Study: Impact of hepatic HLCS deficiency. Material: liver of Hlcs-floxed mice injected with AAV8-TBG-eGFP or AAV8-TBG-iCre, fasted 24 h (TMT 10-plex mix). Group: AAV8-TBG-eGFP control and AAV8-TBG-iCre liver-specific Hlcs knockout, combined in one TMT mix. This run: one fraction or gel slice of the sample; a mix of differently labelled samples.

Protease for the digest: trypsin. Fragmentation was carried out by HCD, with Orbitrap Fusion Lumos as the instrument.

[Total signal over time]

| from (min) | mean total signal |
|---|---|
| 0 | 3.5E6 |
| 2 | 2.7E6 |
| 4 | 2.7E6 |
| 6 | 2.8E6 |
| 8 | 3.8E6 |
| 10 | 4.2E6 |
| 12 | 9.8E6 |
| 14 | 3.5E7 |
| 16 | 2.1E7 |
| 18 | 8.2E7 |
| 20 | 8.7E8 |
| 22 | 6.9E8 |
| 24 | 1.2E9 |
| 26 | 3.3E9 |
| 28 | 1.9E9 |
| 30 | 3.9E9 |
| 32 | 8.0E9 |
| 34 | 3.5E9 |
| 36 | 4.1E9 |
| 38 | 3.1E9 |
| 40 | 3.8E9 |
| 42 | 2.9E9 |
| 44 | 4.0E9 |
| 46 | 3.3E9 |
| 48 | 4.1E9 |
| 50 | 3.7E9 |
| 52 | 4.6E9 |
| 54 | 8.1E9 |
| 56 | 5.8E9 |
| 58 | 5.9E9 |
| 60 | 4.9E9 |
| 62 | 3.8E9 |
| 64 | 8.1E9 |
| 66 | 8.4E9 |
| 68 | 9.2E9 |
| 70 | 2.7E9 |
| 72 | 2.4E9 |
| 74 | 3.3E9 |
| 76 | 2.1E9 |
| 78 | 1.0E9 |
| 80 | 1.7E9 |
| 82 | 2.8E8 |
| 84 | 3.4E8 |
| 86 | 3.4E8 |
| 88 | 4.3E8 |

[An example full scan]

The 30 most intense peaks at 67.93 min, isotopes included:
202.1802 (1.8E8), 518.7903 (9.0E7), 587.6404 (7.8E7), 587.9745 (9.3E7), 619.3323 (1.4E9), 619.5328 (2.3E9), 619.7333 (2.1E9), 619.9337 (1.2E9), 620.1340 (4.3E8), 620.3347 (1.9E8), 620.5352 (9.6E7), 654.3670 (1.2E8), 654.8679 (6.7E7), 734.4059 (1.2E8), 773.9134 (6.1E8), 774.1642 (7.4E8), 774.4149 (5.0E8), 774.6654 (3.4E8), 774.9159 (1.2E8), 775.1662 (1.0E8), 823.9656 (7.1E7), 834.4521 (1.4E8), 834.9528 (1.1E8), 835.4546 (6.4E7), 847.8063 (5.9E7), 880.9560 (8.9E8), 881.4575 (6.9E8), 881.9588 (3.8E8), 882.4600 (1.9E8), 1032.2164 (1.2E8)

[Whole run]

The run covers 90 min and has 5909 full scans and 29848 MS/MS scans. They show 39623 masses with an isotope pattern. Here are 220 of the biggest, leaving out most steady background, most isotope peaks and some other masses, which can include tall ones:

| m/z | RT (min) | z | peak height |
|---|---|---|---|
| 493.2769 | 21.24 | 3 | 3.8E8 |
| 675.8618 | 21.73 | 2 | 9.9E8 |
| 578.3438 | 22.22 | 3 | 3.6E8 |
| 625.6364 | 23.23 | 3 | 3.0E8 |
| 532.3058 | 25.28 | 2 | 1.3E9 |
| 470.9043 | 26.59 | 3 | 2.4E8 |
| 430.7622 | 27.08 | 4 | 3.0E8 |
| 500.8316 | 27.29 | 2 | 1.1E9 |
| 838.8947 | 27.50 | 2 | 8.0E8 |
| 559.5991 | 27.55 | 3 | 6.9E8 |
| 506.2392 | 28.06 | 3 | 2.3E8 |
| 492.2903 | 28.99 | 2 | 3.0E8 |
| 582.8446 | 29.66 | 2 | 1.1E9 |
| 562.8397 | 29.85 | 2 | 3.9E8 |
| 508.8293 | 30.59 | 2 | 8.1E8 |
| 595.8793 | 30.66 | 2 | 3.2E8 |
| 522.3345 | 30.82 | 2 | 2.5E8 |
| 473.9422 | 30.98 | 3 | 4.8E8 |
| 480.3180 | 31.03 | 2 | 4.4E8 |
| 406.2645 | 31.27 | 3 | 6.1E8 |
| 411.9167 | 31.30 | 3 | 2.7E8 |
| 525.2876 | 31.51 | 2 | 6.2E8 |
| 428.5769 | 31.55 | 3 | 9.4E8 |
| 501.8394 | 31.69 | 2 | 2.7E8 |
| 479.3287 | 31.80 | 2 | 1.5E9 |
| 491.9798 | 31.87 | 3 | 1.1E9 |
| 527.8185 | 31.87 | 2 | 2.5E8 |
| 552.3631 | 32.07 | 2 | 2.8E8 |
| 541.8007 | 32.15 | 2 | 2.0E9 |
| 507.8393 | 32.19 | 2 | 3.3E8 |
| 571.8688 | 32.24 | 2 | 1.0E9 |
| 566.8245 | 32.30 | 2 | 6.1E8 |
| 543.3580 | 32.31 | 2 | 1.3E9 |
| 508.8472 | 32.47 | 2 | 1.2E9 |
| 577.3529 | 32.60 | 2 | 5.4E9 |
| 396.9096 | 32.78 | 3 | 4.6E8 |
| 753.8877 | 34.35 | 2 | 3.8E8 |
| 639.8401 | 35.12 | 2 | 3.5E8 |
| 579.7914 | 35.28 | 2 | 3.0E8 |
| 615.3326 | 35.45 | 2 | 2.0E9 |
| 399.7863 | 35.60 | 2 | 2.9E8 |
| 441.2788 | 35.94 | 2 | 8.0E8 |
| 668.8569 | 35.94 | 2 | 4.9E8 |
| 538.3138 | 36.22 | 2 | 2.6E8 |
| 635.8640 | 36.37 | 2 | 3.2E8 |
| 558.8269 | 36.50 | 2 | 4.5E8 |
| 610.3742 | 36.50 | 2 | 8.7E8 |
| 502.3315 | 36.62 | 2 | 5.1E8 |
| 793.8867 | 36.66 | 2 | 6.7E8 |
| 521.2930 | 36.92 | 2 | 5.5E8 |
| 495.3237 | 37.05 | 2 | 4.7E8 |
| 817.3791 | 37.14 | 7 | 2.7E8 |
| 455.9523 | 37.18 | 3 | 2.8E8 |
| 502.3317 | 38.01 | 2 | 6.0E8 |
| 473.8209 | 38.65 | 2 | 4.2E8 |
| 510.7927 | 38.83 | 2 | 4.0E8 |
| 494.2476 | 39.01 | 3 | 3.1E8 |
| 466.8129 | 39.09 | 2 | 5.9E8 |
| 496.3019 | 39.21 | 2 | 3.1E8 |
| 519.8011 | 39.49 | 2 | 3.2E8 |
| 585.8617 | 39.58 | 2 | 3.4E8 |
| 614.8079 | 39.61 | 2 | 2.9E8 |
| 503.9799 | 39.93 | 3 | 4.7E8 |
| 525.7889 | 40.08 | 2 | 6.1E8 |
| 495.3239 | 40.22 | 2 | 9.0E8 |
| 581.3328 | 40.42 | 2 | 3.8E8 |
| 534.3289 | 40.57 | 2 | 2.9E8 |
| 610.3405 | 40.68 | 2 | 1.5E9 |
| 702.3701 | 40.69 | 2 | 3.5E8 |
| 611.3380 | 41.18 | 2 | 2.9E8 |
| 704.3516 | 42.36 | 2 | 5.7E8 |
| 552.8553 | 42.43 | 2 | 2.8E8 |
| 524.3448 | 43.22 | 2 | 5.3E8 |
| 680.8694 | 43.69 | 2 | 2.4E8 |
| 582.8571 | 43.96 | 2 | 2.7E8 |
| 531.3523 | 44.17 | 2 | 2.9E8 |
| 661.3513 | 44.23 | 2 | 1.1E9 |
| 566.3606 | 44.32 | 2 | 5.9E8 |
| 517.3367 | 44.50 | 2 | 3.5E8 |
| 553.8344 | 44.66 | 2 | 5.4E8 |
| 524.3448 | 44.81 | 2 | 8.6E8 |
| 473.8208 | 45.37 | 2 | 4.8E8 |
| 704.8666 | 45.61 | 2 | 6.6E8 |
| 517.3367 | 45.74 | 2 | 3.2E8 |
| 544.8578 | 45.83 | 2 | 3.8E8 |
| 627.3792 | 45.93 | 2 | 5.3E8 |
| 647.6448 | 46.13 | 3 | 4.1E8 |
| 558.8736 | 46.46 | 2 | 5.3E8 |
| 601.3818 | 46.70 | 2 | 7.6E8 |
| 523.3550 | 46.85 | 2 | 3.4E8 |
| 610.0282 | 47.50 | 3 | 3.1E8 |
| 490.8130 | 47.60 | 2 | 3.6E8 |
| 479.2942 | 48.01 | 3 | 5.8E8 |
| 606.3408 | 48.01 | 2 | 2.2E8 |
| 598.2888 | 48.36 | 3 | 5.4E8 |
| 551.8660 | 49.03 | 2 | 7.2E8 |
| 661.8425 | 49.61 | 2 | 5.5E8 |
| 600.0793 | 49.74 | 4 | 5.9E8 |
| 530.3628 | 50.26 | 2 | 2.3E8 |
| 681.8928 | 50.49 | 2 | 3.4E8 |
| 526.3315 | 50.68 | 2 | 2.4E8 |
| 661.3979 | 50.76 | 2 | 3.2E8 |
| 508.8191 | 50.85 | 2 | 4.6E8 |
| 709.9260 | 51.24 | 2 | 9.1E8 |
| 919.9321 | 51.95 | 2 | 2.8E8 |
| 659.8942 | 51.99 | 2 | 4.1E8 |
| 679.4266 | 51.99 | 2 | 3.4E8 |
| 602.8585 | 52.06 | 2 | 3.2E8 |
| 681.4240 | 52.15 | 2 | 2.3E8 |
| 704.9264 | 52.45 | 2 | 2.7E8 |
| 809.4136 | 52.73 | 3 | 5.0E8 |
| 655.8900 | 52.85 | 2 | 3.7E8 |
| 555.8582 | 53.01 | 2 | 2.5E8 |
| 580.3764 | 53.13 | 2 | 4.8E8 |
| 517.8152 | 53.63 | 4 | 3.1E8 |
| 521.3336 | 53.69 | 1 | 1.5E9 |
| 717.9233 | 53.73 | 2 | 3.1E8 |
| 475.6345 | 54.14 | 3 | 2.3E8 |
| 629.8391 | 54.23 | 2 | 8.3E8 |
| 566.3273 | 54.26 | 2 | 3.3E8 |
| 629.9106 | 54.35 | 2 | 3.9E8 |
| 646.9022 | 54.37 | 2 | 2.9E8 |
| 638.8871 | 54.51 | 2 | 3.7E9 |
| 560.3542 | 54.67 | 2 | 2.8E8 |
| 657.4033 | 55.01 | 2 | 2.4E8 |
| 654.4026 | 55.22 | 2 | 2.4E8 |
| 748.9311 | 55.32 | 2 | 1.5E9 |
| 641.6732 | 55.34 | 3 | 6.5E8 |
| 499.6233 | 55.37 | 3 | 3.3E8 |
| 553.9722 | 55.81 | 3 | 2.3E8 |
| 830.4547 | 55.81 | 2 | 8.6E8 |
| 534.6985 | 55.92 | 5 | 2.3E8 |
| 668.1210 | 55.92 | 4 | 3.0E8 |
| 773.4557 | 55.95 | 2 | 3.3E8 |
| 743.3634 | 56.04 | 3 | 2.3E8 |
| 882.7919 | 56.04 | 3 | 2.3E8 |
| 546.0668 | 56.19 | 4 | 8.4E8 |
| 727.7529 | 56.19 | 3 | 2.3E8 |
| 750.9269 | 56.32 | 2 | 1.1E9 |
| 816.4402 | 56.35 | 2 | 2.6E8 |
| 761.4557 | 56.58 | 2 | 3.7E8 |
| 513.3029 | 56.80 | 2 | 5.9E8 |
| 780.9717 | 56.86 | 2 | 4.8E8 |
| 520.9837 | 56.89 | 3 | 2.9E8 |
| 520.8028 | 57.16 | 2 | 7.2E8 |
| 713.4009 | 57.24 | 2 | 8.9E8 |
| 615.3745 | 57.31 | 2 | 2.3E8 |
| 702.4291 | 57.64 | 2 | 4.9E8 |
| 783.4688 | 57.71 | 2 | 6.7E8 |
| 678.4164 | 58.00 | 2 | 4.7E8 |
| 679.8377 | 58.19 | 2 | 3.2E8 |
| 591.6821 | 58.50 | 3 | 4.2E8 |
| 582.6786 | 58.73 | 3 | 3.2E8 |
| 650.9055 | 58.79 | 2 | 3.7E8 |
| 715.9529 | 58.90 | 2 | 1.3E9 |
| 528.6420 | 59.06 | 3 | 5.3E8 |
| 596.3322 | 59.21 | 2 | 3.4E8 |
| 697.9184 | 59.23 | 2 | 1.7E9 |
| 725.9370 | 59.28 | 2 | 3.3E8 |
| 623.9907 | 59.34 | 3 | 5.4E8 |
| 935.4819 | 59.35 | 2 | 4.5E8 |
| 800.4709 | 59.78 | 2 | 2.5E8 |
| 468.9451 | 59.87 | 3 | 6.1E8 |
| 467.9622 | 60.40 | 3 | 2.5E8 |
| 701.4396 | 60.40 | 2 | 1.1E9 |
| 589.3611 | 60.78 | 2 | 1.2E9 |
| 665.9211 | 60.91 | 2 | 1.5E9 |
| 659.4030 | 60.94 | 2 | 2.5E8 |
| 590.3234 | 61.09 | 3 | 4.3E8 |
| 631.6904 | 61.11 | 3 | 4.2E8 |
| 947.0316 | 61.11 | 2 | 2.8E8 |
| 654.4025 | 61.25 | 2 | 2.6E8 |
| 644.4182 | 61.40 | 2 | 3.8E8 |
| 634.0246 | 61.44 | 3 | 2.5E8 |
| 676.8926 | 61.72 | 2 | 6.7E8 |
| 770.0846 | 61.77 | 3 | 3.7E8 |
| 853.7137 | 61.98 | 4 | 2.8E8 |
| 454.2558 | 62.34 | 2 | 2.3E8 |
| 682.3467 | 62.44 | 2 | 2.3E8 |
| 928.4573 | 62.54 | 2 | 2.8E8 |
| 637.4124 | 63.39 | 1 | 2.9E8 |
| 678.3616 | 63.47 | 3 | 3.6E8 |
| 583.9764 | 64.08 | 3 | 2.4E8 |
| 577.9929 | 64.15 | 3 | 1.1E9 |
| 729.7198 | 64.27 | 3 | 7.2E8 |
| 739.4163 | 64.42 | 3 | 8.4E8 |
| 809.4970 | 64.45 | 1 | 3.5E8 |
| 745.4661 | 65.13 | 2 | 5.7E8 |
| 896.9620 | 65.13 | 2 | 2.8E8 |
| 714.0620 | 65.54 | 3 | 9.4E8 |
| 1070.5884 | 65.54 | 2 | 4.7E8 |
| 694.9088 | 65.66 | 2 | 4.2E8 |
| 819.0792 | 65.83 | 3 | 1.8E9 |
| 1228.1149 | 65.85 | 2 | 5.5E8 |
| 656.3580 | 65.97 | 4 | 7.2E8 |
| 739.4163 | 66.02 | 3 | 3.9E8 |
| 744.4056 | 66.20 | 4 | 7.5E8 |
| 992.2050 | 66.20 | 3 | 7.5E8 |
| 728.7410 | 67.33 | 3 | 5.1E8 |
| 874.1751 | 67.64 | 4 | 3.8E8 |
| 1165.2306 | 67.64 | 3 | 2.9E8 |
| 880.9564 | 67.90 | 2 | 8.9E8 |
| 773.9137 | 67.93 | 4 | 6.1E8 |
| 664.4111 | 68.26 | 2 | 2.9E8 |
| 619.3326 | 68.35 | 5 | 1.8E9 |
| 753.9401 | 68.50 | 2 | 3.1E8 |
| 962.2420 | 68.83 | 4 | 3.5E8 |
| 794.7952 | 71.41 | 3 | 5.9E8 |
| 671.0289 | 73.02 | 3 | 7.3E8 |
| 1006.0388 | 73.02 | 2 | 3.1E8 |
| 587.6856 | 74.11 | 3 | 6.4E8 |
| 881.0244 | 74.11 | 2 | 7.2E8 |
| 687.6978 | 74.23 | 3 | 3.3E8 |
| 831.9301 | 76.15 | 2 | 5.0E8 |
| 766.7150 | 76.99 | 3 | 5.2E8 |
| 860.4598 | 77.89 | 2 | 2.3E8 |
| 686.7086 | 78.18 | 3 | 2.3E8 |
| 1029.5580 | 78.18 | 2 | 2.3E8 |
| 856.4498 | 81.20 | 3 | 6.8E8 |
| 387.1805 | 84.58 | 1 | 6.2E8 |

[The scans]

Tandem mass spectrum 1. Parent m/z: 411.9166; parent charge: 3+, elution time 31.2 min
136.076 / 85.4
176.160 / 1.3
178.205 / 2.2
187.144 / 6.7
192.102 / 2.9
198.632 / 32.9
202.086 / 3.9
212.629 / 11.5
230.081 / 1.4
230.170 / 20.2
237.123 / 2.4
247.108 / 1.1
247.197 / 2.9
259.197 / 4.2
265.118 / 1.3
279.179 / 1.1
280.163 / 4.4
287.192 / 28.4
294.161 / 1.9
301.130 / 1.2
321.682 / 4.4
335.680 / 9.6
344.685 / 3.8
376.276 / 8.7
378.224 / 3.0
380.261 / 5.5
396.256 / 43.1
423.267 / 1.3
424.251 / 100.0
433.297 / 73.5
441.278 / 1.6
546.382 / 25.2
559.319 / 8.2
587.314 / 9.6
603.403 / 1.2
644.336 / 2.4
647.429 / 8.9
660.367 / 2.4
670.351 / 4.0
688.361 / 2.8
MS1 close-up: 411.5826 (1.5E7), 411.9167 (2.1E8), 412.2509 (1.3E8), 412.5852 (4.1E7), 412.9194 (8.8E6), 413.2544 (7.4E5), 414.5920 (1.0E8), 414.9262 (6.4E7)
Suggested sequence: (tmt)-GHYTIGK(tmt), 99%
What each peak is: 376.276 -> y1, 433.297 -> y2, 546.382 -> y3, 647.429 -> y4, 287.192 -> b1, 424.251 -> b2, 212.629 -> b2++, 587.314 -> b3, 294.161 -> b3++, 688.361 -> b4, 344.685 -> b4++, 670.351 -> b4-H2O, 335.680 -> b4-H2O++, 259.197 -> a1, 396.256 -> a2, 559.319 -> a3, 660.367 -> a4, 237.123 -> internal-YT-CO, 247.108 -> internal-YT-H2O, 265.118 -> internal-YT, 301.130 -> internal-HY, 136.076 -> Y immonium, 230.170 -> cleaved tag

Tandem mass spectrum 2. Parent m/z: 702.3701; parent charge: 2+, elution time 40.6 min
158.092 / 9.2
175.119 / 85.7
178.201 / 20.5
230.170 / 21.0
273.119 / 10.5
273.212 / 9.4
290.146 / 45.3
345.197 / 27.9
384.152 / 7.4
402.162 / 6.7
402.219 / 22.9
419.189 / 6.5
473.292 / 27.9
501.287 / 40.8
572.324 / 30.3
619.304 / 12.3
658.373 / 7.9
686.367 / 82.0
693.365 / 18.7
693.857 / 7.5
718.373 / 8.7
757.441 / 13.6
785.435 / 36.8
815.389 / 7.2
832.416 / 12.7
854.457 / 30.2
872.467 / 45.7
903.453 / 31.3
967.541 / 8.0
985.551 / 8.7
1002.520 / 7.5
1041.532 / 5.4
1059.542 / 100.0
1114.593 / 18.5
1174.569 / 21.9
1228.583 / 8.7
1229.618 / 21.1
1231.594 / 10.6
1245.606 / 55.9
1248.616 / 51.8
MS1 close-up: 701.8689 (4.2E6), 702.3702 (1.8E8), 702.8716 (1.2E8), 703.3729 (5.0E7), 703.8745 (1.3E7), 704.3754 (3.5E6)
Suggested sequence: (tmt)-DGVANVSIEDR, 99%
What each peak is: 175.119 -> y1, 290.146 -> y2, 419.189 -> y3, 619.304 -> y5, 718.373 -> y6, 832.416 -> y7, 903.453 -> y8, 1002.520 -> y9, 1059.542 -> y10, 345.197 -> b1, 402.219 -> b2, 501.287 -> b3, 572.324 -> b4, 686.367 -> b5, 785.435 -> b6, 872.467 -> b7, 985.551 -> b8, 1114.593 -> b9, 1229.618 -> b10, 158.092 -> y1-NH3, 273.119 -> y2-NH3, 402.162 -> y3-NH3, 815.389 -> y7-NH3, 1041.532 -> y10-H2O, 854.457 -> b7-H2O, 967.541 -> b8-H2O, 473.292 -> a3, 658.373 -> a5, 757.441 -> a6, 693.365 -> precursor-H2O++, 693.857 -> precursor-NH3++, 230.170 -> cleaved tag

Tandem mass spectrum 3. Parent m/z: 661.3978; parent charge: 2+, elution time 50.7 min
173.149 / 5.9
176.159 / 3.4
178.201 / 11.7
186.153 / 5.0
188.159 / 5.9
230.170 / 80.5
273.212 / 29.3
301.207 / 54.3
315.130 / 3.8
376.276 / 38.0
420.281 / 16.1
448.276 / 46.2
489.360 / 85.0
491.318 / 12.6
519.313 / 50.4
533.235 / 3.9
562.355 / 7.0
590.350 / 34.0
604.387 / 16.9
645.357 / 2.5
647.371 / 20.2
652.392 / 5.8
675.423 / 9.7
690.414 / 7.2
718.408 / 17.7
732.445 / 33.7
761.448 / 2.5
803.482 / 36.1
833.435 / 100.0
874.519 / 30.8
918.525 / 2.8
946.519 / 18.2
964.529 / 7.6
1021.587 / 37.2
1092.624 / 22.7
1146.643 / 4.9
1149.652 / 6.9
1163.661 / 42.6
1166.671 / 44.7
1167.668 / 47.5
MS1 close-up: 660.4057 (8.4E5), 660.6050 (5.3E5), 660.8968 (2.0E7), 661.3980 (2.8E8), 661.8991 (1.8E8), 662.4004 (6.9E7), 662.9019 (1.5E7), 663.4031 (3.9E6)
Suggested sequence: (tmt)-AFAAGADIK(tmt), 99%
What each peak is: 376.276 -> y1, 489.360 -> y2, 604.387 -> y3, 675.423 -> y4, 732.445 -> y5, 803.482 -> y6, 874.519 -> y7, 1021.587 -> y8, 301.207 -> b1, 448.276 -> b2, 519.313 -> b3, 590.350 -> b4, 647.371 -> b5, 718.408 -> b6, 833.435 -> b7, 946.519 -> b8, 273.212 -> a1, 420.281 -> a2, 491.318 -> a3, 562.355 -> a4, 690.414 -> a6, 918.525 -> a8, 652.392 -> precursor-H2O++, 315.130 -> internal-AGAD, 230.170 -> cleaved tag

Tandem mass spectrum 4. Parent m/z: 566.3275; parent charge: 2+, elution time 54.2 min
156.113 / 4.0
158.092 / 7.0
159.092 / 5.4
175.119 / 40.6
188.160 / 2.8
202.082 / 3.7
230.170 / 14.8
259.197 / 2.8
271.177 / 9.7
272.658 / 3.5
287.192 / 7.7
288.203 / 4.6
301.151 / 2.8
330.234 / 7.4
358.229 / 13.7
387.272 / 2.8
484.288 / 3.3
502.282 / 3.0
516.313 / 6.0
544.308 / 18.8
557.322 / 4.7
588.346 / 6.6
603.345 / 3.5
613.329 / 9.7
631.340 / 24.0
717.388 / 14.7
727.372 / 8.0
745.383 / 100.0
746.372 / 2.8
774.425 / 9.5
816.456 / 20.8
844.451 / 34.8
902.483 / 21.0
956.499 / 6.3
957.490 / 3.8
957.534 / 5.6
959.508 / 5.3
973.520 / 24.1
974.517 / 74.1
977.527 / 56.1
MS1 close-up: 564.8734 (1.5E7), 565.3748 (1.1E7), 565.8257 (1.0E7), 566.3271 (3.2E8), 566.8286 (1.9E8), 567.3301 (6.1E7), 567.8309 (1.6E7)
Suggested sequence: (tmt)-GAWSNVLR, 99%
What each peak is: 175.119 -> y1, 288.203 -> y2, 387.272 -> y3, 588.346 -> y5, 774.425 -> y6, 287.192 -> b1, 358.229 -> b2, 544.308 -> b3, 631.340 -> b4, 745.383 -> b5, 844.451 -> b6, 957.534 -> b7, 158.092 -> y1-NH3, 271.177 -> y2-NH3, 484.288 -> y4-NH3, 613.329 -> b4-H2O, 727.372 -> b5-H2O, 259.197 -> a1, 330.234 -> a2, 516.313 -> a3, 603.345 -> a4, 717.388 -> a5, 816.456 -> a6, 557.322 -> precursor-H2O++, 202.082 -> internal-SN, 301.151 -> internal-SNV, 159.092 -> W immonium, 230.170 -> cleaved tag

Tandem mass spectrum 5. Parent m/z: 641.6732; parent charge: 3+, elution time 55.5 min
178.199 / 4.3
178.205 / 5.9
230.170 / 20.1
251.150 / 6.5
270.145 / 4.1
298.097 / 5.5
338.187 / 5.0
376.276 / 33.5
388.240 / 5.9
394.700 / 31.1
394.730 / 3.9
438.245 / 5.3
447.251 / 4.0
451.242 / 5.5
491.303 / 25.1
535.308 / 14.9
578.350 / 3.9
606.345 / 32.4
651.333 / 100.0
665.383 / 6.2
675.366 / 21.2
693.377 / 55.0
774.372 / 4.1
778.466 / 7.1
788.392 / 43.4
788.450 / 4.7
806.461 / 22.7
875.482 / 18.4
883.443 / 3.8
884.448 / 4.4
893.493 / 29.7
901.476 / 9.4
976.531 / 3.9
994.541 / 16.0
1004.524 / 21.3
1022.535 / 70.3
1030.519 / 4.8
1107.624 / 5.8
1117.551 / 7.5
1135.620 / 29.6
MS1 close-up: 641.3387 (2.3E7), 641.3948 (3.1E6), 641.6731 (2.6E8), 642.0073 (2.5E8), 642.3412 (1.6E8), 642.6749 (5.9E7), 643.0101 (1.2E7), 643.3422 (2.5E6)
Suggested sequence: (tmt)-GTFASLSELHC(cam)DK(tmt), 99%
What each peak is: 376.276 -> y1, 491.303 -> y2, 651.333 -> y3, 788.392 -> y4, 394.700 -> y4++, 901.476 -> y5, 451.242 -> y5++, 1030.519 -> y6, 1117.551 -> y7, 388.240 -> b2, 535.308 -> b3, 606.345 -> b4, 693.377 -> b5, 806.461 -> b6, 893.493 -> b7, 1022.535 -> b8, 1135.620 -> b9, 774.372 -> b12++, 884.448 -> y5-NH3, 675.366 -> b5-H2O, 788.450 -> b6-H2O, 875.482 -> b7-H2O, 1004.524 -> b8-H2O, 578.350 -> a4, 665.383 -> a5, 778.466 -> a6, 994.541 -> a8, 1107.624 -> a9, 251.150 -> internal-LH, 298.097 -> internal-HC(cam), 230.170 -> cleaved tag

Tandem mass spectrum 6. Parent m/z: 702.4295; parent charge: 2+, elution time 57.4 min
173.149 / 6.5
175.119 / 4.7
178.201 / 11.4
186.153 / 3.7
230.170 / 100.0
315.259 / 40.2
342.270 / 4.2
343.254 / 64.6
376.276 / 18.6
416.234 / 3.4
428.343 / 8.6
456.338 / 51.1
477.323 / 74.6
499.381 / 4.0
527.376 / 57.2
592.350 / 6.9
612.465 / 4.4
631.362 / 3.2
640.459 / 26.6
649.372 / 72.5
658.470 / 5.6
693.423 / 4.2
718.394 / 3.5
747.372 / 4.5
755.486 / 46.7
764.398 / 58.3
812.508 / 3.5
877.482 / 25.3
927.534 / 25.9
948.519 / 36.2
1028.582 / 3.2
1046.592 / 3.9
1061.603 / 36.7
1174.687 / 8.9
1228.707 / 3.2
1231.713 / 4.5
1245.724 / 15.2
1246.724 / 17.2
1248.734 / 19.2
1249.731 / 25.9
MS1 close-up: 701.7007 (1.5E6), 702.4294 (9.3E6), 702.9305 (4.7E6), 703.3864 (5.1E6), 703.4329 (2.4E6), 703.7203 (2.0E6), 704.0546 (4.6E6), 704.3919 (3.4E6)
Suggested sequence: (tmt)-IIALDGDTK(tmt), 99%
What each peak is: 376.276 -> y1, 477.323 -> y2, 592.350 -> y3, 649.372 -> y4, 764.398 -> y5, 877.482 -> y6, 948.519 -> y7, 1061.603 -> y8, 343.254 -> b1, 456.338 -> b2, 527.376 -> b3, 640.459 -> b4, 755.486 -> b5, 812.508 -> b6, 927.534 -> b7, 1028.582 -> b8, 631.362 -> y4-H2O, 747.372 -> y5-NH3, 315.259 -> a1, 428.343 -> a2, 499.381 -> a3, 612.465 -> a4, 693.423 -> precursor-H2O++, 230.170 -> cleaved tag

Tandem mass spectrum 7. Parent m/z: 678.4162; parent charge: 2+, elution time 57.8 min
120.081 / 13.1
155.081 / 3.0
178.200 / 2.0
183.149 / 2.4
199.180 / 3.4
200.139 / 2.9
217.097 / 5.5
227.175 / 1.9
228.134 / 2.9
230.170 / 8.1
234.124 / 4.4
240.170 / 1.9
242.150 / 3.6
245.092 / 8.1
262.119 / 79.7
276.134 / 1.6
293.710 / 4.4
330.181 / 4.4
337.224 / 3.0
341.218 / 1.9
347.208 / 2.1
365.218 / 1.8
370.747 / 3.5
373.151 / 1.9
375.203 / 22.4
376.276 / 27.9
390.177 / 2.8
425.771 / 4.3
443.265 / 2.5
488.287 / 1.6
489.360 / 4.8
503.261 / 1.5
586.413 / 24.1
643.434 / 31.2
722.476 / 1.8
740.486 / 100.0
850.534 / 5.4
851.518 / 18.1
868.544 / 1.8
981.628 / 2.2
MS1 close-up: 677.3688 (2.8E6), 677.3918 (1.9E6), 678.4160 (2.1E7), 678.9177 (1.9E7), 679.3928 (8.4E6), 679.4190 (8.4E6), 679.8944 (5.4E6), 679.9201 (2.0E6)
Suggested sequence: FNIIQPGPIK(tmt), 99%
What each peak is: 376.276 -> y1, 489.360 -> y2, 586.413 -> y3, 643.434 -> y4, 740.486 -> y5, 370.747 -> y5++, 868.544 -> y6, 981.628 -> y7, 262.119 -> b2, 375.203 -> b3, 488.287 -> b4, 851.518 -> y6-NH3, 245.092 -> b2-NH3, 234.124 -> a2, 347.208 -> a3, 155.081 -> internal-PG, 199.180 -> internal-II-CO, 200.139 -> internal-NI-CO, 227.175 -> internal-II, 228.134 -> internal-NI, 242.150 -> internal-IQ, 341.218 -> internal-NII, 365.218 -> internal-PGPI, 120.081 -> F immonium, 230.170 -> cleaved tag

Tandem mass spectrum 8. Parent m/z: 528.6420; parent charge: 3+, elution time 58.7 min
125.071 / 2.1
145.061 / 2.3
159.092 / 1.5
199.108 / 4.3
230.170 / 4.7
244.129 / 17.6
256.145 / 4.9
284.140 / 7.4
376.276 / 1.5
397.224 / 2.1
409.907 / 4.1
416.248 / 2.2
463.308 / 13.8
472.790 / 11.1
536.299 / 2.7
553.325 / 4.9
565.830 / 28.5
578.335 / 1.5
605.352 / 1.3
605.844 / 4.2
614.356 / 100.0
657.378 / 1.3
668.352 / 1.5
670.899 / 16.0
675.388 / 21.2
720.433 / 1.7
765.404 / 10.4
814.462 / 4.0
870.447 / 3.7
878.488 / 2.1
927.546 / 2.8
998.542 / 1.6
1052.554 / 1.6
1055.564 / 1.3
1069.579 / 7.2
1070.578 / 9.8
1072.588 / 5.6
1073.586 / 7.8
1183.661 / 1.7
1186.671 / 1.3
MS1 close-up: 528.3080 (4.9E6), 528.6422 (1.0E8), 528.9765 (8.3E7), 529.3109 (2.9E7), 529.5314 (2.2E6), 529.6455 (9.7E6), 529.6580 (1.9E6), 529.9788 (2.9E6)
Suggested sequence: SGVLPWLRPDSK(tmt), 99%
What each peak is: 376.276 -> y1, 463.308 -> y2, 578.335 -> y3, 675.388 -> y4, 416.248 -> y5++, 472.790 -> y6++, 565.830 -> y7++, 614.356 -> y8++, 670.899 -> y9++, 720.433 -> y10++, 145.061 -> b2, 244.129 -> b3, 657.378 -> y4-H2O, 814.462 -> y5-NH3, 927.546 -> y6-NH3, 605.352 -> y8-H2O++, 605.844 -> y8-NH3++, 256.145 -> internal-PW-CO, 284.140 -> internal-PW, 397.224 -> internal-LPW, 553.325 -> internal-PWLR, 765.404 -> internal-PWLRPD, 159.092 -> W immonium, 230.170 -> cleaved tag

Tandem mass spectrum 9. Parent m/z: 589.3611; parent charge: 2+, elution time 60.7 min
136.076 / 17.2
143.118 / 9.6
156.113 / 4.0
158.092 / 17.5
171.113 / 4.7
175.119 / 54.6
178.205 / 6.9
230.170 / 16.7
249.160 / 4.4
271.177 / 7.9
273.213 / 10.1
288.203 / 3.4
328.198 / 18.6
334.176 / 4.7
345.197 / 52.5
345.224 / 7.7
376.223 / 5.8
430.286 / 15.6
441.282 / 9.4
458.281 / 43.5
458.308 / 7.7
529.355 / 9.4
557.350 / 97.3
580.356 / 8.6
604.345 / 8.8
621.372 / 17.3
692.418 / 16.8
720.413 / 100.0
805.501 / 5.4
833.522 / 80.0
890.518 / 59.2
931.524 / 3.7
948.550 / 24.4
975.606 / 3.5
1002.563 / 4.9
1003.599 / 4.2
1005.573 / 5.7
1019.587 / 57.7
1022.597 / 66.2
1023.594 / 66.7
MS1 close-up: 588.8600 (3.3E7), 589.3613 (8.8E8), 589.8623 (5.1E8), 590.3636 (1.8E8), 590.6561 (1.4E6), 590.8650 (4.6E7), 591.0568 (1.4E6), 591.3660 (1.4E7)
Suggested sequence: (tmt)-DIVYIGLR, 99%
What each peak is: 175.119 -> y1, 288.203 -> y2, 345.224 -> y3, 458.308 -> y4, 621.372 -> y5, 833.522 -> y7, 345.197 -> b1, 458.281 -> b2, 557.350 -> b3, 720.413 -> b4, 890.518 -> b6, 1003.599 -> b7, 158.092 -> y1-NH3, 271.177 -> y2-NH3, 328.198 -> y3-NH3, 441.282 -> y4-NH3, 604.345 -> y5-NH3, 430.286 -> a2, 529.355 -> a3, 692.418 -> a4, 975.606 -> a7, 580.356 -> precursor-H2O++, 143.118 -> internal-IG-CO, 171.113 -> internal-IG, 334.176 -> internal-YIG, 376.223 -> internal-IVY, 136.076 -> Y immonium, 230.170 -> cleaved tag

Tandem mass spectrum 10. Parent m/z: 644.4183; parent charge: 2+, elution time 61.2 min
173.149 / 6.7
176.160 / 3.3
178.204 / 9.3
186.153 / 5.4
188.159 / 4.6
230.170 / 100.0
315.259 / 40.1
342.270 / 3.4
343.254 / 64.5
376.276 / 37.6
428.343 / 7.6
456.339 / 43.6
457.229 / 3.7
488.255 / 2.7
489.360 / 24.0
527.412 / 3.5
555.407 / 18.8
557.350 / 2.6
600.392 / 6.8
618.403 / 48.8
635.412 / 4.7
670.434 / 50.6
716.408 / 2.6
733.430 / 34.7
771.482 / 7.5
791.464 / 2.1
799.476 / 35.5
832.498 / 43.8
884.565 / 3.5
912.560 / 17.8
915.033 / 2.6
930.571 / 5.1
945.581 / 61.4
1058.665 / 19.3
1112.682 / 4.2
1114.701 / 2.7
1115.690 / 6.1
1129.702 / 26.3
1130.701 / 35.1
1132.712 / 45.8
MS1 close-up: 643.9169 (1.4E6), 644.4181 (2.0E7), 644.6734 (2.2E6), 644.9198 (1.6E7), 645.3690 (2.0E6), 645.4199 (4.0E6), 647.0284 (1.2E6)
Suggested sequence: (tmt)-IIVDELK(tmt), 99%
What each peak is: 376.276 -> y1, 489.360 -> y2, 618.403 -> y3, 733.430 -> y4, 832.498 -> y5, 945.581 -> y6, 343.254 -> b1, 456.339 -> b2, 555.407 -> b3, 670.434 -> b4, 799.476 -> b5, 912.560 -> b6, 600.392 -> y3-H2O, 716.408 -> y4-NH3, 315.259 -> a1, 428.343 -> a2, 527.412 -> a3, 771.482 -> a5, 884.565 -> a6, 635.412 -> precursor-H2O++, 457.229 -> internal-IVDE, 230.170 -> cleaved tag

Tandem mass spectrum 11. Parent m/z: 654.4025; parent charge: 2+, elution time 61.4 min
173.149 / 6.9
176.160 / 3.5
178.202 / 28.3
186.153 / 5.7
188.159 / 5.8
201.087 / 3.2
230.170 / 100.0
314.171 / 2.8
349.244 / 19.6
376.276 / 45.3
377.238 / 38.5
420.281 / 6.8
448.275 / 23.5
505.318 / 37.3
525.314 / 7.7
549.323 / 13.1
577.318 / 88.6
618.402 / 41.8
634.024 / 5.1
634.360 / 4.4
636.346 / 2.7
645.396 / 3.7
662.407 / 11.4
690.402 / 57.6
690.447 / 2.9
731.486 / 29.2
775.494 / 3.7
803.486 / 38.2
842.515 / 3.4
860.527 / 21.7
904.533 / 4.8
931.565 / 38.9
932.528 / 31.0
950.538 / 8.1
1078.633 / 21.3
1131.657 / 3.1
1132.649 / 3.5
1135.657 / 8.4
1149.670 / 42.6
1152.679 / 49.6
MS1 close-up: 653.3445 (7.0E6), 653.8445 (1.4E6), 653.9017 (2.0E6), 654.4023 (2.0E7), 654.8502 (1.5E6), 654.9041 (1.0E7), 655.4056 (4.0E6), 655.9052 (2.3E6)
Suggested sequence: (tmt)-FAEIIEK(tmt), 99%
What each peak is: 376.276 -> y1, 505.318 -> y2, 618.402 -> y3, 731.486 -> y4, 860.527 -> y5, 931.565 -> y6, 377.238 -> b1, 448.275 -> b2, 577.318 -> b3, 690.402 -> b4, 803.486 -> b5, 932.528 -> b6, 842.515 -> y5-H2O, 349.244 -> a1, 420.281 -> a2, 549.323 -> a3, 662.407 -> a4, 775.494 -> a5, 904.533 -> a6, 645.396 -> precursor-H2O++, 201.087 -> internal-AE, 314.171 -> internal-AEI, 230.170 -> cleaved tag

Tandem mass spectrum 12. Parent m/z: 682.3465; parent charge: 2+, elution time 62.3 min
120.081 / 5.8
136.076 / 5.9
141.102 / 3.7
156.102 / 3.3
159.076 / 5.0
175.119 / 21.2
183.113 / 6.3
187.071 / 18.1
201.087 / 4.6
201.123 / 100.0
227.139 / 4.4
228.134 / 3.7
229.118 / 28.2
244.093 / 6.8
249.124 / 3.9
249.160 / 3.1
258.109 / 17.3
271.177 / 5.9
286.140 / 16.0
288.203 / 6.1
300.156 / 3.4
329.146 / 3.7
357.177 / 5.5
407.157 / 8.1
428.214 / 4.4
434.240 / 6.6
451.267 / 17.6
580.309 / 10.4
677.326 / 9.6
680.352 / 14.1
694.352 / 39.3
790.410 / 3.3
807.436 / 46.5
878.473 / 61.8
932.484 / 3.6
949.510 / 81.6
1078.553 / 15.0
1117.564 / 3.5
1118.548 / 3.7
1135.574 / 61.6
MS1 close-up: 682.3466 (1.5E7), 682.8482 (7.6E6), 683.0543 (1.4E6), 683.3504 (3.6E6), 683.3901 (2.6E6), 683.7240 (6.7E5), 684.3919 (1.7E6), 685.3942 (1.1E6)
Suggested sequence: DLGEAALNEYLR, 99%
What each peak is: 175.119 -> y1, 288.203 -> y2, 451.267 -> y3, 580.309 -> y4, 694.352 -> y5, 807.436 -> y6, 878.473 -> y7, 949.510 -> y8, 1078.553 -> y9, 1135.574 -> y10, 229.118 -> b2, 286.140 -> b3, 271.177 -> y2-NH3, 434.240 -> y3-NH3, 677.326 -> y5-NH3, 790.410 -> y6-NH3, 932.484 -> y8-NH3, 1117.564 -> y10-H2O, 1118.548 -> y10-NH3, 201.123 -> a2, 159.076 -> internal-GE-CO, 187.071 -> internal-GE, 201.087 -> internal-EA, 228.134 -> internal-LN, 244.093 -> internal-NE, 258.109 -> internal-GEA, 300.156 -> internal-LGE, 329.146 -> internal-GEAA, 357.177 -> internal-LNE, 407.157 -> internal-NEY, 428.214 -> internal-ALNE, 136.076 -> Y immonium

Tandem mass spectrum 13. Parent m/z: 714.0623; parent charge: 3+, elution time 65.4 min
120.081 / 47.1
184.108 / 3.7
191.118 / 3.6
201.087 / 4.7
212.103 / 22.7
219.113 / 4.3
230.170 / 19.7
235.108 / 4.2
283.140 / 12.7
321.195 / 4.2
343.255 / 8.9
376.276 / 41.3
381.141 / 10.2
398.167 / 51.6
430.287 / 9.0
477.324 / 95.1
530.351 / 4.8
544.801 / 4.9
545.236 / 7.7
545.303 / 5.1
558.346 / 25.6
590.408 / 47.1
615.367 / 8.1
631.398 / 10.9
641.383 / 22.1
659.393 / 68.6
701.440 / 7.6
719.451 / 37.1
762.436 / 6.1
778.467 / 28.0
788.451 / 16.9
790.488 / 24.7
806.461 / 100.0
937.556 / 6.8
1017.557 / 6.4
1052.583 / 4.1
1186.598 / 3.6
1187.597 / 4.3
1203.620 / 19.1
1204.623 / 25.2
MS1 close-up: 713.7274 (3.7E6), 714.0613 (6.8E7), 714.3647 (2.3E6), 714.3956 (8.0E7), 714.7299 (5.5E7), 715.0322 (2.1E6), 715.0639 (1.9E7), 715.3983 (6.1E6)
Suggested sequence: (tmt)-LSQTFPNADFAEITK(tmt), 99%
What each peak is: 376.276 -> y1, 477.324 -> y2, 590.408 -> y3, 719.451 -> y4, 790.488 -> y5, 937.556 -> y6, 1052.583 -> y7, 343.255 -> b1, 430.287 -> b2, 558.346 -> b3, 659.393 -> b4, 806.461 -> b5, 1017.557 -> b7, 1203.620 -> b9, 701.440 -> y4-H2O, 641.383 -> b4-H2O, 788.451 -> b5-H2O, 1186.598 -> b9-NH3, 530.351 -> a3, 631.398 -> a4, 778.467 -> a5, 184.108 -> internal-PN-CO, 191.118 -> internal-FA-CO, 201.087 -> internal-AE, 212.103 -> internal-PN, 219.113 -> internal-FA, 283.140 -> internal-PNA, 398.167 -> internal-PNAD, 545.236 -> internal-PNADF, 120.081 -> F immonium, 230.170 -> cleaved tag, 1187.597 -> b9-NH3 M+1, 1204.623 -> b9 M+1

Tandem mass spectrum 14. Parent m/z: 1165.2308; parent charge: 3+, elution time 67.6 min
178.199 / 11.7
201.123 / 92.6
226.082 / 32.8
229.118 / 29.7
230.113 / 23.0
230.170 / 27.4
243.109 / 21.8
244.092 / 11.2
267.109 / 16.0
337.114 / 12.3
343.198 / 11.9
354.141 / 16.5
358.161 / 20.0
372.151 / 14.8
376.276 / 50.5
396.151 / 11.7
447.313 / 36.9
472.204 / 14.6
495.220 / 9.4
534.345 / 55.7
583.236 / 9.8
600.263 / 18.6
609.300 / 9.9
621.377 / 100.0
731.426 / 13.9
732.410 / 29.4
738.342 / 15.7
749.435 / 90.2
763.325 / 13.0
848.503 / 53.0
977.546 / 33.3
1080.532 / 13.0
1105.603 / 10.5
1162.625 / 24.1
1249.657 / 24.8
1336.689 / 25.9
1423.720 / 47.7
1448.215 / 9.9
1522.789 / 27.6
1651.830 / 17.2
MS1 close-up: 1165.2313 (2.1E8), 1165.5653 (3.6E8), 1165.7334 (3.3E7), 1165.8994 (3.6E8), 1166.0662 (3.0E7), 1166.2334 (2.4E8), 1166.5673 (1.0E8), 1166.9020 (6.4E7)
Suggested sequence: DIENQYETQITQIEHEVSSSGQEVQSSAK(tmt), 99%
What each peak is: 376.276 -> y1, 447.313 -> y2, 534.345 -> y3, 621.377 -> y4, 749.435 -> y5, 848.503 -> y6, 977.546 -> y7, 1105.603 -> y8, 1162.625 -> y9, 1249.657 -> y10, 1336.689 -> y11, 1423.720 -> y12, 1522.789 -> y13, 1651.830 -> y14, 229.118 -> b2, 358.161 -> b3, 472.204 -> b4, 600.263 -> b5, 763.325 -> b6, 731.426 -> y5-H2O, 732.410 -> y5-NH3, 583.236 -> b5-NH3, 201.123 -> a2, 226.082 -> internal-EN-H2O, 230.113 -> internal-TQ, 243.109 -> internal-NQ, 244.092 -> internal-EN, 267.109 -> internal-EH, 343.198 -> internal-TQI, 354.141 -> internal-ENQ-H2O, 372.151 -> internal-ENQ, 396.151 -> internal-EHE, 495.220 -> internal-EHEV, 230.170 -> cleaved tag

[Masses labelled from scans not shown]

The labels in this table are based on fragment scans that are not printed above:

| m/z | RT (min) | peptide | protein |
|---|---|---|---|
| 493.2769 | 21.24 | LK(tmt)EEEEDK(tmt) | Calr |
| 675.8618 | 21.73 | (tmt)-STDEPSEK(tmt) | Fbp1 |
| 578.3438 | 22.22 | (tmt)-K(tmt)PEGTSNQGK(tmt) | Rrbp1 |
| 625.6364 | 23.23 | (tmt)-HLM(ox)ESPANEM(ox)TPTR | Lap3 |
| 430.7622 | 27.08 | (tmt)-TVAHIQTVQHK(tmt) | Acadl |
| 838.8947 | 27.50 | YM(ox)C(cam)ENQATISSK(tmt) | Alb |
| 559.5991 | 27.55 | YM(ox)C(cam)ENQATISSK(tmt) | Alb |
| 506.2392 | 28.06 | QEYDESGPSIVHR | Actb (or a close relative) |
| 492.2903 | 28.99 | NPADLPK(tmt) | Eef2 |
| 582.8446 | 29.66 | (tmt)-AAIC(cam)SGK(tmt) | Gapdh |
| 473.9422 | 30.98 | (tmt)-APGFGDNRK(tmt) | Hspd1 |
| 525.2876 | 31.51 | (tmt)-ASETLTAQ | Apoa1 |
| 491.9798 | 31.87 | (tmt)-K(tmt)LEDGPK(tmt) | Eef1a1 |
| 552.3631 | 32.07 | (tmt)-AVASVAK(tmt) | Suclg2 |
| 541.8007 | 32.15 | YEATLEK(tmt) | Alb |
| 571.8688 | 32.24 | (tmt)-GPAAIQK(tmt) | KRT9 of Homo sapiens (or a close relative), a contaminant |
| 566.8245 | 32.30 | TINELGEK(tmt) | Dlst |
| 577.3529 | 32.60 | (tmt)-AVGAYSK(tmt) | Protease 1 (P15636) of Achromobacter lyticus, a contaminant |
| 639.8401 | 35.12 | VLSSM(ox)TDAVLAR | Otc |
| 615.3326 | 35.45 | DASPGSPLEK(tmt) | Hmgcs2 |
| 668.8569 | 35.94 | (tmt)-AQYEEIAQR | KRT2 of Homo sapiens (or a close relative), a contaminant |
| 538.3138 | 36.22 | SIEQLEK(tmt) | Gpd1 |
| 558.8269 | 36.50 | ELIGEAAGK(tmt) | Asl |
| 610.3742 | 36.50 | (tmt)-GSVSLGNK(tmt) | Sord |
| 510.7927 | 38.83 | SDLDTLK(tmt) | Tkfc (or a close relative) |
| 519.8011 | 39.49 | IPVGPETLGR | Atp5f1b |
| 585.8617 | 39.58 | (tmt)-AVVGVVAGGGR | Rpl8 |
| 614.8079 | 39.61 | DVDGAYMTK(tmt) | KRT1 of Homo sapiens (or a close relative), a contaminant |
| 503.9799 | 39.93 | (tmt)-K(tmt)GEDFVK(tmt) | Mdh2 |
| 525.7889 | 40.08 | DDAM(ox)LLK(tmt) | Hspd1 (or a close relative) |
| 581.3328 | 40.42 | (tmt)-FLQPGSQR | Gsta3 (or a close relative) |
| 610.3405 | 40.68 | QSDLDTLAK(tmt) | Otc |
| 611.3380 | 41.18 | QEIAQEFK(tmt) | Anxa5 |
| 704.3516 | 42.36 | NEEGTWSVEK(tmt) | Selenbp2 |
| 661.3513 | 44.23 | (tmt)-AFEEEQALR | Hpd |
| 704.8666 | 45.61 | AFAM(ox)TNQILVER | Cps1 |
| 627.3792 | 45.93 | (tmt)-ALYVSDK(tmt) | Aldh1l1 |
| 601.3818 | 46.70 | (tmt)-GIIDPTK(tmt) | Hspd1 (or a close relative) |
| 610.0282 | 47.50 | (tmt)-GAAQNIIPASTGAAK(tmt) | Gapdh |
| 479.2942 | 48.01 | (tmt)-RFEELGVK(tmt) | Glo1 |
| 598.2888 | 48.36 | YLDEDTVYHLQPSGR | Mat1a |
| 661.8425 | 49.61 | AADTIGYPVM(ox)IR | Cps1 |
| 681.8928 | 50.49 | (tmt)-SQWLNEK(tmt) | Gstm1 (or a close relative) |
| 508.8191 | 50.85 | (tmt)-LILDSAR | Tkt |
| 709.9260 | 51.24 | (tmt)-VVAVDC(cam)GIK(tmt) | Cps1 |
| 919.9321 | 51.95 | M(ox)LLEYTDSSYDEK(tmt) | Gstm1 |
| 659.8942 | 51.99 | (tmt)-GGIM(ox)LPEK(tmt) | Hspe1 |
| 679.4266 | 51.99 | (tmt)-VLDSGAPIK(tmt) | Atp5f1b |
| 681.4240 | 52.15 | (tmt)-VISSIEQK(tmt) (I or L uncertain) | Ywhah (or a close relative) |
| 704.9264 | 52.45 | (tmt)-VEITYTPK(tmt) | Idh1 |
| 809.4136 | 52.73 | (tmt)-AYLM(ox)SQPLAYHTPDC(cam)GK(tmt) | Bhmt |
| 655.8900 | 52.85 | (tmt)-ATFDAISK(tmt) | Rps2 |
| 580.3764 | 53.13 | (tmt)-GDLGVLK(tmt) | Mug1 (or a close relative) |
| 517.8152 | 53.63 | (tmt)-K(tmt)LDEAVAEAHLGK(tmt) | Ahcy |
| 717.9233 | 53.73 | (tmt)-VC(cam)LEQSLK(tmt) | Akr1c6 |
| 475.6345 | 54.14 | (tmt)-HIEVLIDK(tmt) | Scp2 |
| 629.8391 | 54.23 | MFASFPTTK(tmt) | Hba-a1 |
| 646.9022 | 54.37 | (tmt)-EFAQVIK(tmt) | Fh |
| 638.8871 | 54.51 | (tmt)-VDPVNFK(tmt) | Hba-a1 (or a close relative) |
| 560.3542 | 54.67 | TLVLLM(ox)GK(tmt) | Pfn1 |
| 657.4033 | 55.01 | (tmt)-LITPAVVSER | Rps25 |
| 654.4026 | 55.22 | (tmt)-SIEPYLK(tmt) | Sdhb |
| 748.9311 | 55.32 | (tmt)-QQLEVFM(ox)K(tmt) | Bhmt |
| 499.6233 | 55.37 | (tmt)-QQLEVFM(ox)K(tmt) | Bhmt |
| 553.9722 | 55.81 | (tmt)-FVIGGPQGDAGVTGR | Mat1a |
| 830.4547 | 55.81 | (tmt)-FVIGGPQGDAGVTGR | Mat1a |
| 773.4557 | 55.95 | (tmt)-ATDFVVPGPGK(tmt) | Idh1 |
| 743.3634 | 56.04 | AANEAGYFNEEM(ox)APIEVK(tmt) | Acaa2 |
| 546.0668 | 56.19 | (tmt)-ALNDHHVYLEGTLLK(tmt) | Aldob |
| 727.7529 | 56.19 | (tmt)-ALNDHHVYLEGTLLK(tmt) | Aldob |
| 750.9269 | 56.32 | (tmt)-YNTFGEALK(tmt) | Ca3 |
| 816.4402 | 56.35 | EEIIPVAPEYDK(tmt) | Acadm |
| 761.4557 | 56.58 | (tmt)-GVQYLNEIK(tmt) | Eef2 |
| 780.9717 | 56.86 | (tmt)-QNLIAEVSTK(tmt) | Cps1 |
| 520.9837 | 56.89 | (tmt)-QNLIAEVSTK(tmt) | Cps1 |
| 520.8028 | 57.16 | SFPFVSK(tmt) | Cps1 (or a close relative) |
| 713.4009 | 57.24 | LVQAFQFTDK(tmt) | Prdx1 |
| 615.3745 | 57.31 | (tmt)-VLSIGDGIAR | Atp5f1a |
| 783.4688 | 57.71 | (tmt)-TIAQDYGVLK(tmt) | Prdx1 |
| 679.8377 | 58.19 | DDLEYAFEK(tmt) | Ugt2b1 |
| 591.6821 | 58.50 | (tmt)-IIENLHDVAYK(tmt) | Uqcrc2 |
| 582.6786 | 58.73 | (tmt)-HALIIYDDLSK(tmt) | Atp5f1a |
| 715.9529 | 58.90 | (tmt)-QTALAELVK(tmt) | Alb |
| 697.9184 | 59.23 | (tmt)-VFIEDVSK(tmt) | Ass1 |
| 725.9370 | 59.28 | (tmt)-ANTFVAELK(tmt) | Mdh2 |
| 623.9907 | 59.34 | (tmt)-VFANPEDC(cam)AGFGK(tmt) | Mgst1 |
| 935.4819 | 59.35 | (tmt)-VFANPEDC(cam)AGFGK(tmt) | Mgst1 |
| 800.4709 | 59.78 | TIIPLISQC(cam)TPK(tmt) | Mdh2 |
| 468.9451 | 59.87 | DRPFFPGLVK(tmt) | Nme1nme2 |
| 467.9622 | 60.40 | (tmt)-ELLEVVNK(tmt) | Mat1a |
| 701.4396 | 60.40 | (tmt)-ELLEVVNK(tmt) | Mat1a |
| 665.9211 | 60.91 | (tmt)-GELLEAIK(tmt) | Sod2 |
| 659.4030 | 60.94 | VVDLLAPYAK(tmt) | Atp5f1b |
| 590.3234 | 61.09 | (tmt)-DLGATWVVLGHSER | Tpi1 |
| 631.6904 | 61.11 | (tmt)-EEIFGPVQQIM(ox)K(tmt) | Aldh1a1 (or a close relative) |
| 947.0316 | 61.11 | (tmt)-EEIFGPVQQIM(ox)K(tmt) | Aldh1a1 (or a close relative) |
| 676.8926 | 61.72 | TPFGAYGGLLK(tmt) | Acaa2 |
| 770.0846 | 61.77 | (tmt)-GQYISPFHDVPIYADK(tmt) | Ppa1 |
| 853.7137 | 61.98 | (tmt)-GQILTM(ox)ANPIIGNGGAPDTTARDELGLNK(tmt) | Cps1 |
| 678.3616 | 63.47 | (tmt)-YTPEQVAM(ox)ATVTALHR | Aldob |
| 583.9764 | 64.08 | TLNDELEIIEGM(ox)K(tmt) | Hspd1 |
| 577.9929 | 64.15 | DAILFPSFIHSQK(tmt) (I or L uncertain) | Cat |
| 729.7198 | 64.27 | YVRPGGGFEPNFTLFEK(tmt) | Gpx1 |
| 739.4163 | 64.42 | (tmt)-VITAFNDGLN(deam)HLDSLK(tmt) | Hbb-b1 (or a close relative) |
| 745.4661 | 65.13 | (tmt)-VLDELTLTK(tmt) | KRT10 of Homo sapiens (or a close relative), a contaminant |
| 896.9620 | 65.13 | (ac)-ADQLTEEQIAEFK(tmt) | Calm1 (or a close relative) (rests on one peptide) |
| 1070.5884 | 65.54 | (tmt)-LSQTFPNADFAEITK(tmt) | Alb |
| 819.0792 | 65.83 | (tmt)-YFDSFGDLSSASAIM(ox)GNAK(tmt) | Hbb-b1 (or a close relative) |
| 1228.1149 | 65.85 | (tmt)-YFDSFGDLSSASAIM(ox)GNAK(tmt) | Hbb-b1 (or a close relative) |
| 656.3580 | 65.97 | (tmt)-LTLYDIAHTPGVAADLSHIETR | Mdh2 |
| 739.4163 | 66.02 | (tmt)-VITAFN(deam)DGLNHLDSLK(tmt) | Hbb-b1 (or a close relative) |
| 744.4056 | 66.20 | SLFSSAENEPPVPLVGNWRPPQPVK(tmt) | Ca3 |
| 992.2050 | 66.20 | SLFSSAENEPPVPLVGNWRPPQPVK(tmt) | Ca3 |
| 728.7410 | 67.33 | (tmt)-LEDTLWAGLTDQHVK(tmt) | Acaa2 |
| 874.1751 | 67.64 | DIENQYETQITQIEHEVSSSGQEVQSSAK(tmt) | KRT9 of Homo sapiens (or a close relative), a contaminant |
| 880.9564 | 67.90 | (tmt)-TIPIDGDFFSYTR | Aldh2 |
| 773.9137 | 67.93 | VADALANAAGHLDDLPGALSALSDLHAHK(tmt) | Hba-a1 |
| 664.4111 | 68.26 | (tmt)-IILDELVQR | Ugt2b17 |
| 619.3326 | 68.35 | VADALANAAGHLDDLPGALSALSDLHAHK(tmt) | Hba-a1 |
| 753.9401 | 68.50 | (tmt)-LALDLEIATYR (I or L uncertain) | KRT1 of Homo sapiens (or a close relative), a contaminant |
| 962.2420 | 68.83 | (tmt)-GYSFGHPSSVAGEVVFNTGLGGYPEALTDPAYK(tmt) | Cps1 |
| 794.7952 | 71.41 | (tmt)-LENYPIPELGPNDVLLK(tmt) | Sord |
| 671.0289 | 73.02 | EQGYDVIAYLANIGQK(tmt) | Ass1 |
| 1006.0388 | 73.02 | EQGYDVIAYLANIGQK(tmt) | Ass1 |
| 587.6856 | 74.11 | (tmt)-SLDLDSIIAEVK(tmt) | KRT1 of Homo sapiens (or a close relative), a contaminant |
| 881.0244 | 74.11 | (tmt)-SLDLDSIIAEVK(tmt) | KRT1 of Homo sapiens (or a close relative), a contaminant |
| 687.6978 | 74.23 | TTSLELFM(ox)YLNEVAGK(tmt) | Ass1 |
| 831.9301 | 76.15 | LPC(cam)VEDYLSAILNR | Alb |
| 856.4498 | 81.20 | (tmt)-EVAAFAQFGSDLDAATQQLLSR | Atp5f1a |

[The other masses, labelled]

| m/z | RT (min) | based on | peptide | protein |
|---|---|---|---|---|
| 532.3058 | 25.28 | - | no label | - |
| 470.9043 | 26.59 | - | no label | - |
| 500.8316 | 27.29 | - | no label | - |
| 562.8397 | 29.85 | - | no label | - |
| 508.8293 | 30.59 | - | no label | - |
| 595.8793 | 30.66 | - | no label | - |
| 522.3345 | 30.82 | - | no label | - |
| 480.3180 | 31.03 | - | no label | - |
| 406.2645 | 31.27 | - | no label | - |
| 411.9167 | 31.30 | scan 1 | (tmt)-GHYTIGK(tmt) | Tuba1c (or a close relative) |
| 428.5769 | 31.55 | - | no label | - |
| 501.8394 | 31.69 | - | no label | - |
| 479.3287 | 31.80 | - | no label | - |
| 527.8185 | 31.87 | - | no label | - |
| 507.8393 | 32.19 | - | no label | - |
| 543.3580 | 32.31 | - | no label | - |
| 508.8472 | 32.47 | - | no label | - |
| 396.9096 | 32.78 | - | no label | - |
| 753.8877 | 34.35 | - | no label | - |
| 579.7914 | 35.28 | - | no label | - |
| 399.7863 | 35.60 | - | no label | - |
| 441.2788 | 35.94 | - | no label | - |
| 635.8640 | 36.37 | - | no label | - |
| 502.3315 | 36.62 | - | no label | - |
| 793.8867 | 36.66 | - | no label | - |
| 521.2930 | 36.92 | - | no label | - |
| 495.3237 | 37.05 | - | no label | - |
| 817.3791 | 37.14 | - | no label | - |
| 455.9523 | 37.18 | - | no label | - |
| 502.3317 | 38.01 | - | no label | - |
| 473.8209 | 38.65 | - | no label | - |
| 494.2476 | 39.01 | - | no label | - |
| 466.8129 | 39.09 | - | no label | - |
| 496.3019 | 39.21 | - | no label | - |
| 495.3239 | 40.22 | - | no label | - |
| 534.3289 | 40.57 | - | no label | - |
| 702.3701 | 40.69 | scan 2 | (tmt)-DGVANVSIEDR | Sod1 |
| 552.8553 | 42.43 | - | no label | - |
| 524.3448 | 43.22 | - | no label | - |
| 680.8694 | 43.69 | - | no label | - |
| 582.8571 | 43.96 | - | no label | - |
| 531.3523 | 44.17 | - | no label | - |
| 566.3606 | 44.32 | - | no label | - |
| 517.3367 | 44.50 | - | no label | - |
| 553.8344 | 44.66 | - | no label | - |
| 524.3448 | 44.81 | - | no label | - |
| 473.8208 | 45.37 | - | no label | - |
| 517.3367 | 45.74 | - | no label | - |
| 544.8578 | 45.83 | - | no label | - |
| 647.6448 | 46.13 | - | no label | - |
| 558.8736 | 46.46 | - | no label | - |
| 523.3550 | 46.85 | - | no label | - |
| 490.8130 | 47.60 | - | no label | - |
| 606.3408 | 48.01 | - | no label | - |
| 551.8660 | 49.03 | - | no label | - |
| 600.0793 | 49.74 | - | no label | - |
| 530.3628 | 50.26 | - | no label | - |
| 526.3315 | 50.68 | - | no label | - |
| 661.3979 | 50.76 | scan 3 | (tmt)-AFAAGADIK(tmt) | Echs1 |
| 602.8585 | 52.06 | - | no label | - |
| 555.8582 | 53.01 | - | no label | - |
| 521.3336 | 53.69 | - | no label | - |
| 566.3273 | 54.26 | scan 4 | (tmt)-GAWSNVLR | Slc25a5 (or a close relative) |
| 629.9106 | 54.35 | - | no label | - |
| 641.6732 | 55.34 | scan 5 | (tmt)-GTFASLSELHC(cam)DK(tmt) | Hbb-b1 (or a close relative) |
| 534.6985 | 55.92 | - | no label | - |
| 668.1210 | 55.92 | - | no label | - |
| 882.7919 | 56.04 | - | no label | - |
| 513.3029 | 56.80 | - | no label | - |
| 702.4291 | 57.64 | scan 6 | (tmt)-IIALDGDTK(tmt) | Tkt |
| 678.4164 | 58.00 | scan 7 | FNIIQPGPIK(tmt) | Decr1 |
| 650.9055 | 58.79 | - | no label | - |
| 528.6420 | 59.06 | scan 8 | SGVLPWLRPDSK(tmt) | Mat1a |
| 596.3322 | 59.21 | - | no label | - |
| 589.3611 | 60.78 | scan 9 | (tmt)-DIVYIGLR | Arg1 |
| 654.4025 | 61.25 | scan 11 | (tmt)-FAEIIEK(tmt) | Lap3 |
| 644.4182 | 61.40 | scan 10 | (tmt)-IIVDELK(tmt) | Rack1 (or a close relative) |
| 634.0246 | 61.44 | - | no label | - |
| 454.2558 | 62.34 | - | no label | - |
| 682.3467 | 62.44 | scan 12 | DLGEAALNEYLR | Aldh1l1 |
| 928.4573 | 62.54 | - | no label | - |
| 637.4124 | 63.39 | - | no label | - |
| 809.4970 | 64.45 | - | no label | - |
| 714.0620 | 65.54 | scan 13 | (tmt)-LSQTFPNADFAEITK(tmt) | Alb |
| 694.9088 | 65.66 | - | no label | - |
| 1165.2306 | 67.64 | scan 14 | DIENQYETQITQIEHEVSSSGQEVQSSAK(tmt) | KRT9 of Homo sapiens (or a close relative), a contaminant |
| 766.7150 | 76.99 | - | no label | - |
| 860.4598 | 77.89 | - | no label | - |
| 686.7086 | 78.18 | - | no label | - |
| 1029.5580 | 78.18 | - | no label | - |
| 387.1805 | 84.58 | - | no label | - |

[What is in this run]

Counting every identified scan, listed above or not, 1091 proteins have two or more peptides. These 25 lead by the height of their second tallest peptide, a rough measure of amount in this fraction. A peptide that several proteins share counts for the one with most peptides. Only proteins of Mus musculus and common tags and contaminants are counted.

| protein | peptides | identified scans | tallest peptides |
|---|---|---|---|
| Alpha globin 1 (Hba-a1, Q91VB8) | 16 | 92 | 3.7E9 1.8E9 8.3E8 |
| Albumin (Alb, P07724) | 27 | 105 | 2.0E9 1.3E9 9.4E8 |
| S-adenosylmethionine synthase isoform type-1 (Mat1a, Q91X83) | 8 | 33 | 1.1E9 8.6E8 5.4E8 |
| Hemoglobin subunit beta-1 (Hbb-b1, P02088) | 17 | 251 | 1.8E9 8.4E8 6.5E8 |
| Carbonic anhydrase 3 (Ca3, P16015) | 10 | 45 | 1.1E9 7.5E8 6.5E7 |
| Argininosuccinate synthase (Ass1, P16460) | 7 | 91 | 1.7E9 7.3E8 3.3E8 |
| Carbamoyl-phosphate synthase [ammonia], mitochondrial (Cps1, Q8C196) | 37 | 262 | 9.1E8 7.2E8 6.6E8 |
| Peroxiredoxin-1 (Prdx1, P35700) | 5 | 26 | 8.9E8 6.7E8 1.5E8 |
| 60 kDa heat shock protein, mitochondrial (Hspd1, P63038) | 13 | 36 | 7.6E8 6.4E8 6.1E8 |
| Sorbitol dehydrogenase (Sord, Q64442) | 8 | 29 | 8.7E8 5.9E8 2.3E7 |
| 3-ketoacyl-CoA thiolase, mitochondrial (Acaa2, Q8BWT1) | 10 | 31 | 6.7E8 5.1E8 2.3E8 |
| Betaine--homocysteine S-methyltransferase 1 (Bhmt, O35490) | 11 | 31 | 1.5E9 5.0E8 3.3E7 |
| Malate dehydrogenase, mitochondrial (Mdh2, P08249) | 6 | 29 | 7.2E8 4.7E8 3.3E8 |
| Transketolase (Tkt, P40142) | 11 | 35 | 4.9E8 4.6E8 5.8E7 |
| Hydroxymethylglutaryl-CoA synthase, mitochondrial (Hmgcs2, P54869) | 9 | 60 | 2.0E9 4.1E8 7.2E7 |
| Keratin, type I cytoskeletal 9 (KRT9, P35527, Homo sapiens), a common contaminant | 9 | 23 | 1.0E9 3.8E8 1.2E8 |
| Fructose-bisphosphate aldolase B (Aldob, Q91Y97) | 9 | 145 | 8.4E8 3.6E8 1.2E8 |
| Aldehyde dehydrogenase, mitochondrial (Aldh2, P47738) | 6 | 37 | 8.9E8 3.6E8 8.1E7 |
| Ornithine transcarbamylase, mitochondrial (Otc, P11725) | 9 | 20 | 1.5E9 3.5E8 1.5E7 |
| ATP synthase F(1) complex subunit alpha, mitochondrial (Atp5f1a, Q03265) | 9 | 57 | 6.8E8 3.2E8 2.3E8 |
| ATP synthase F(1) complex catalytic subunit beta, mitochondrial (Atp5f1b, P56480) | 10 | 37 | 3.4E8 3.2E8 3.1E8 |
| Keratin, type II cytoskeletal 1 (KRT1, P04264, Homo sapiens), a common contaminant | 19 | 73 | 7.2E8 3.1E8 2.9E8 |
| Adenosylhomocysteinase (Ahcy, P50247) | 14 | 44 | 5.2E8 3.1E8 7.8E7 |
| Glyceraldehyde-3-phosphate dehydrogenase (Gapdh, P16858) | 8 | 25 | 1.1E9 3.1E8 1.4E8 |
| Elongation factor 2 (Eef2, P58252) | 19 | 71 | 3.7E8 3.0E8 2.0E8 |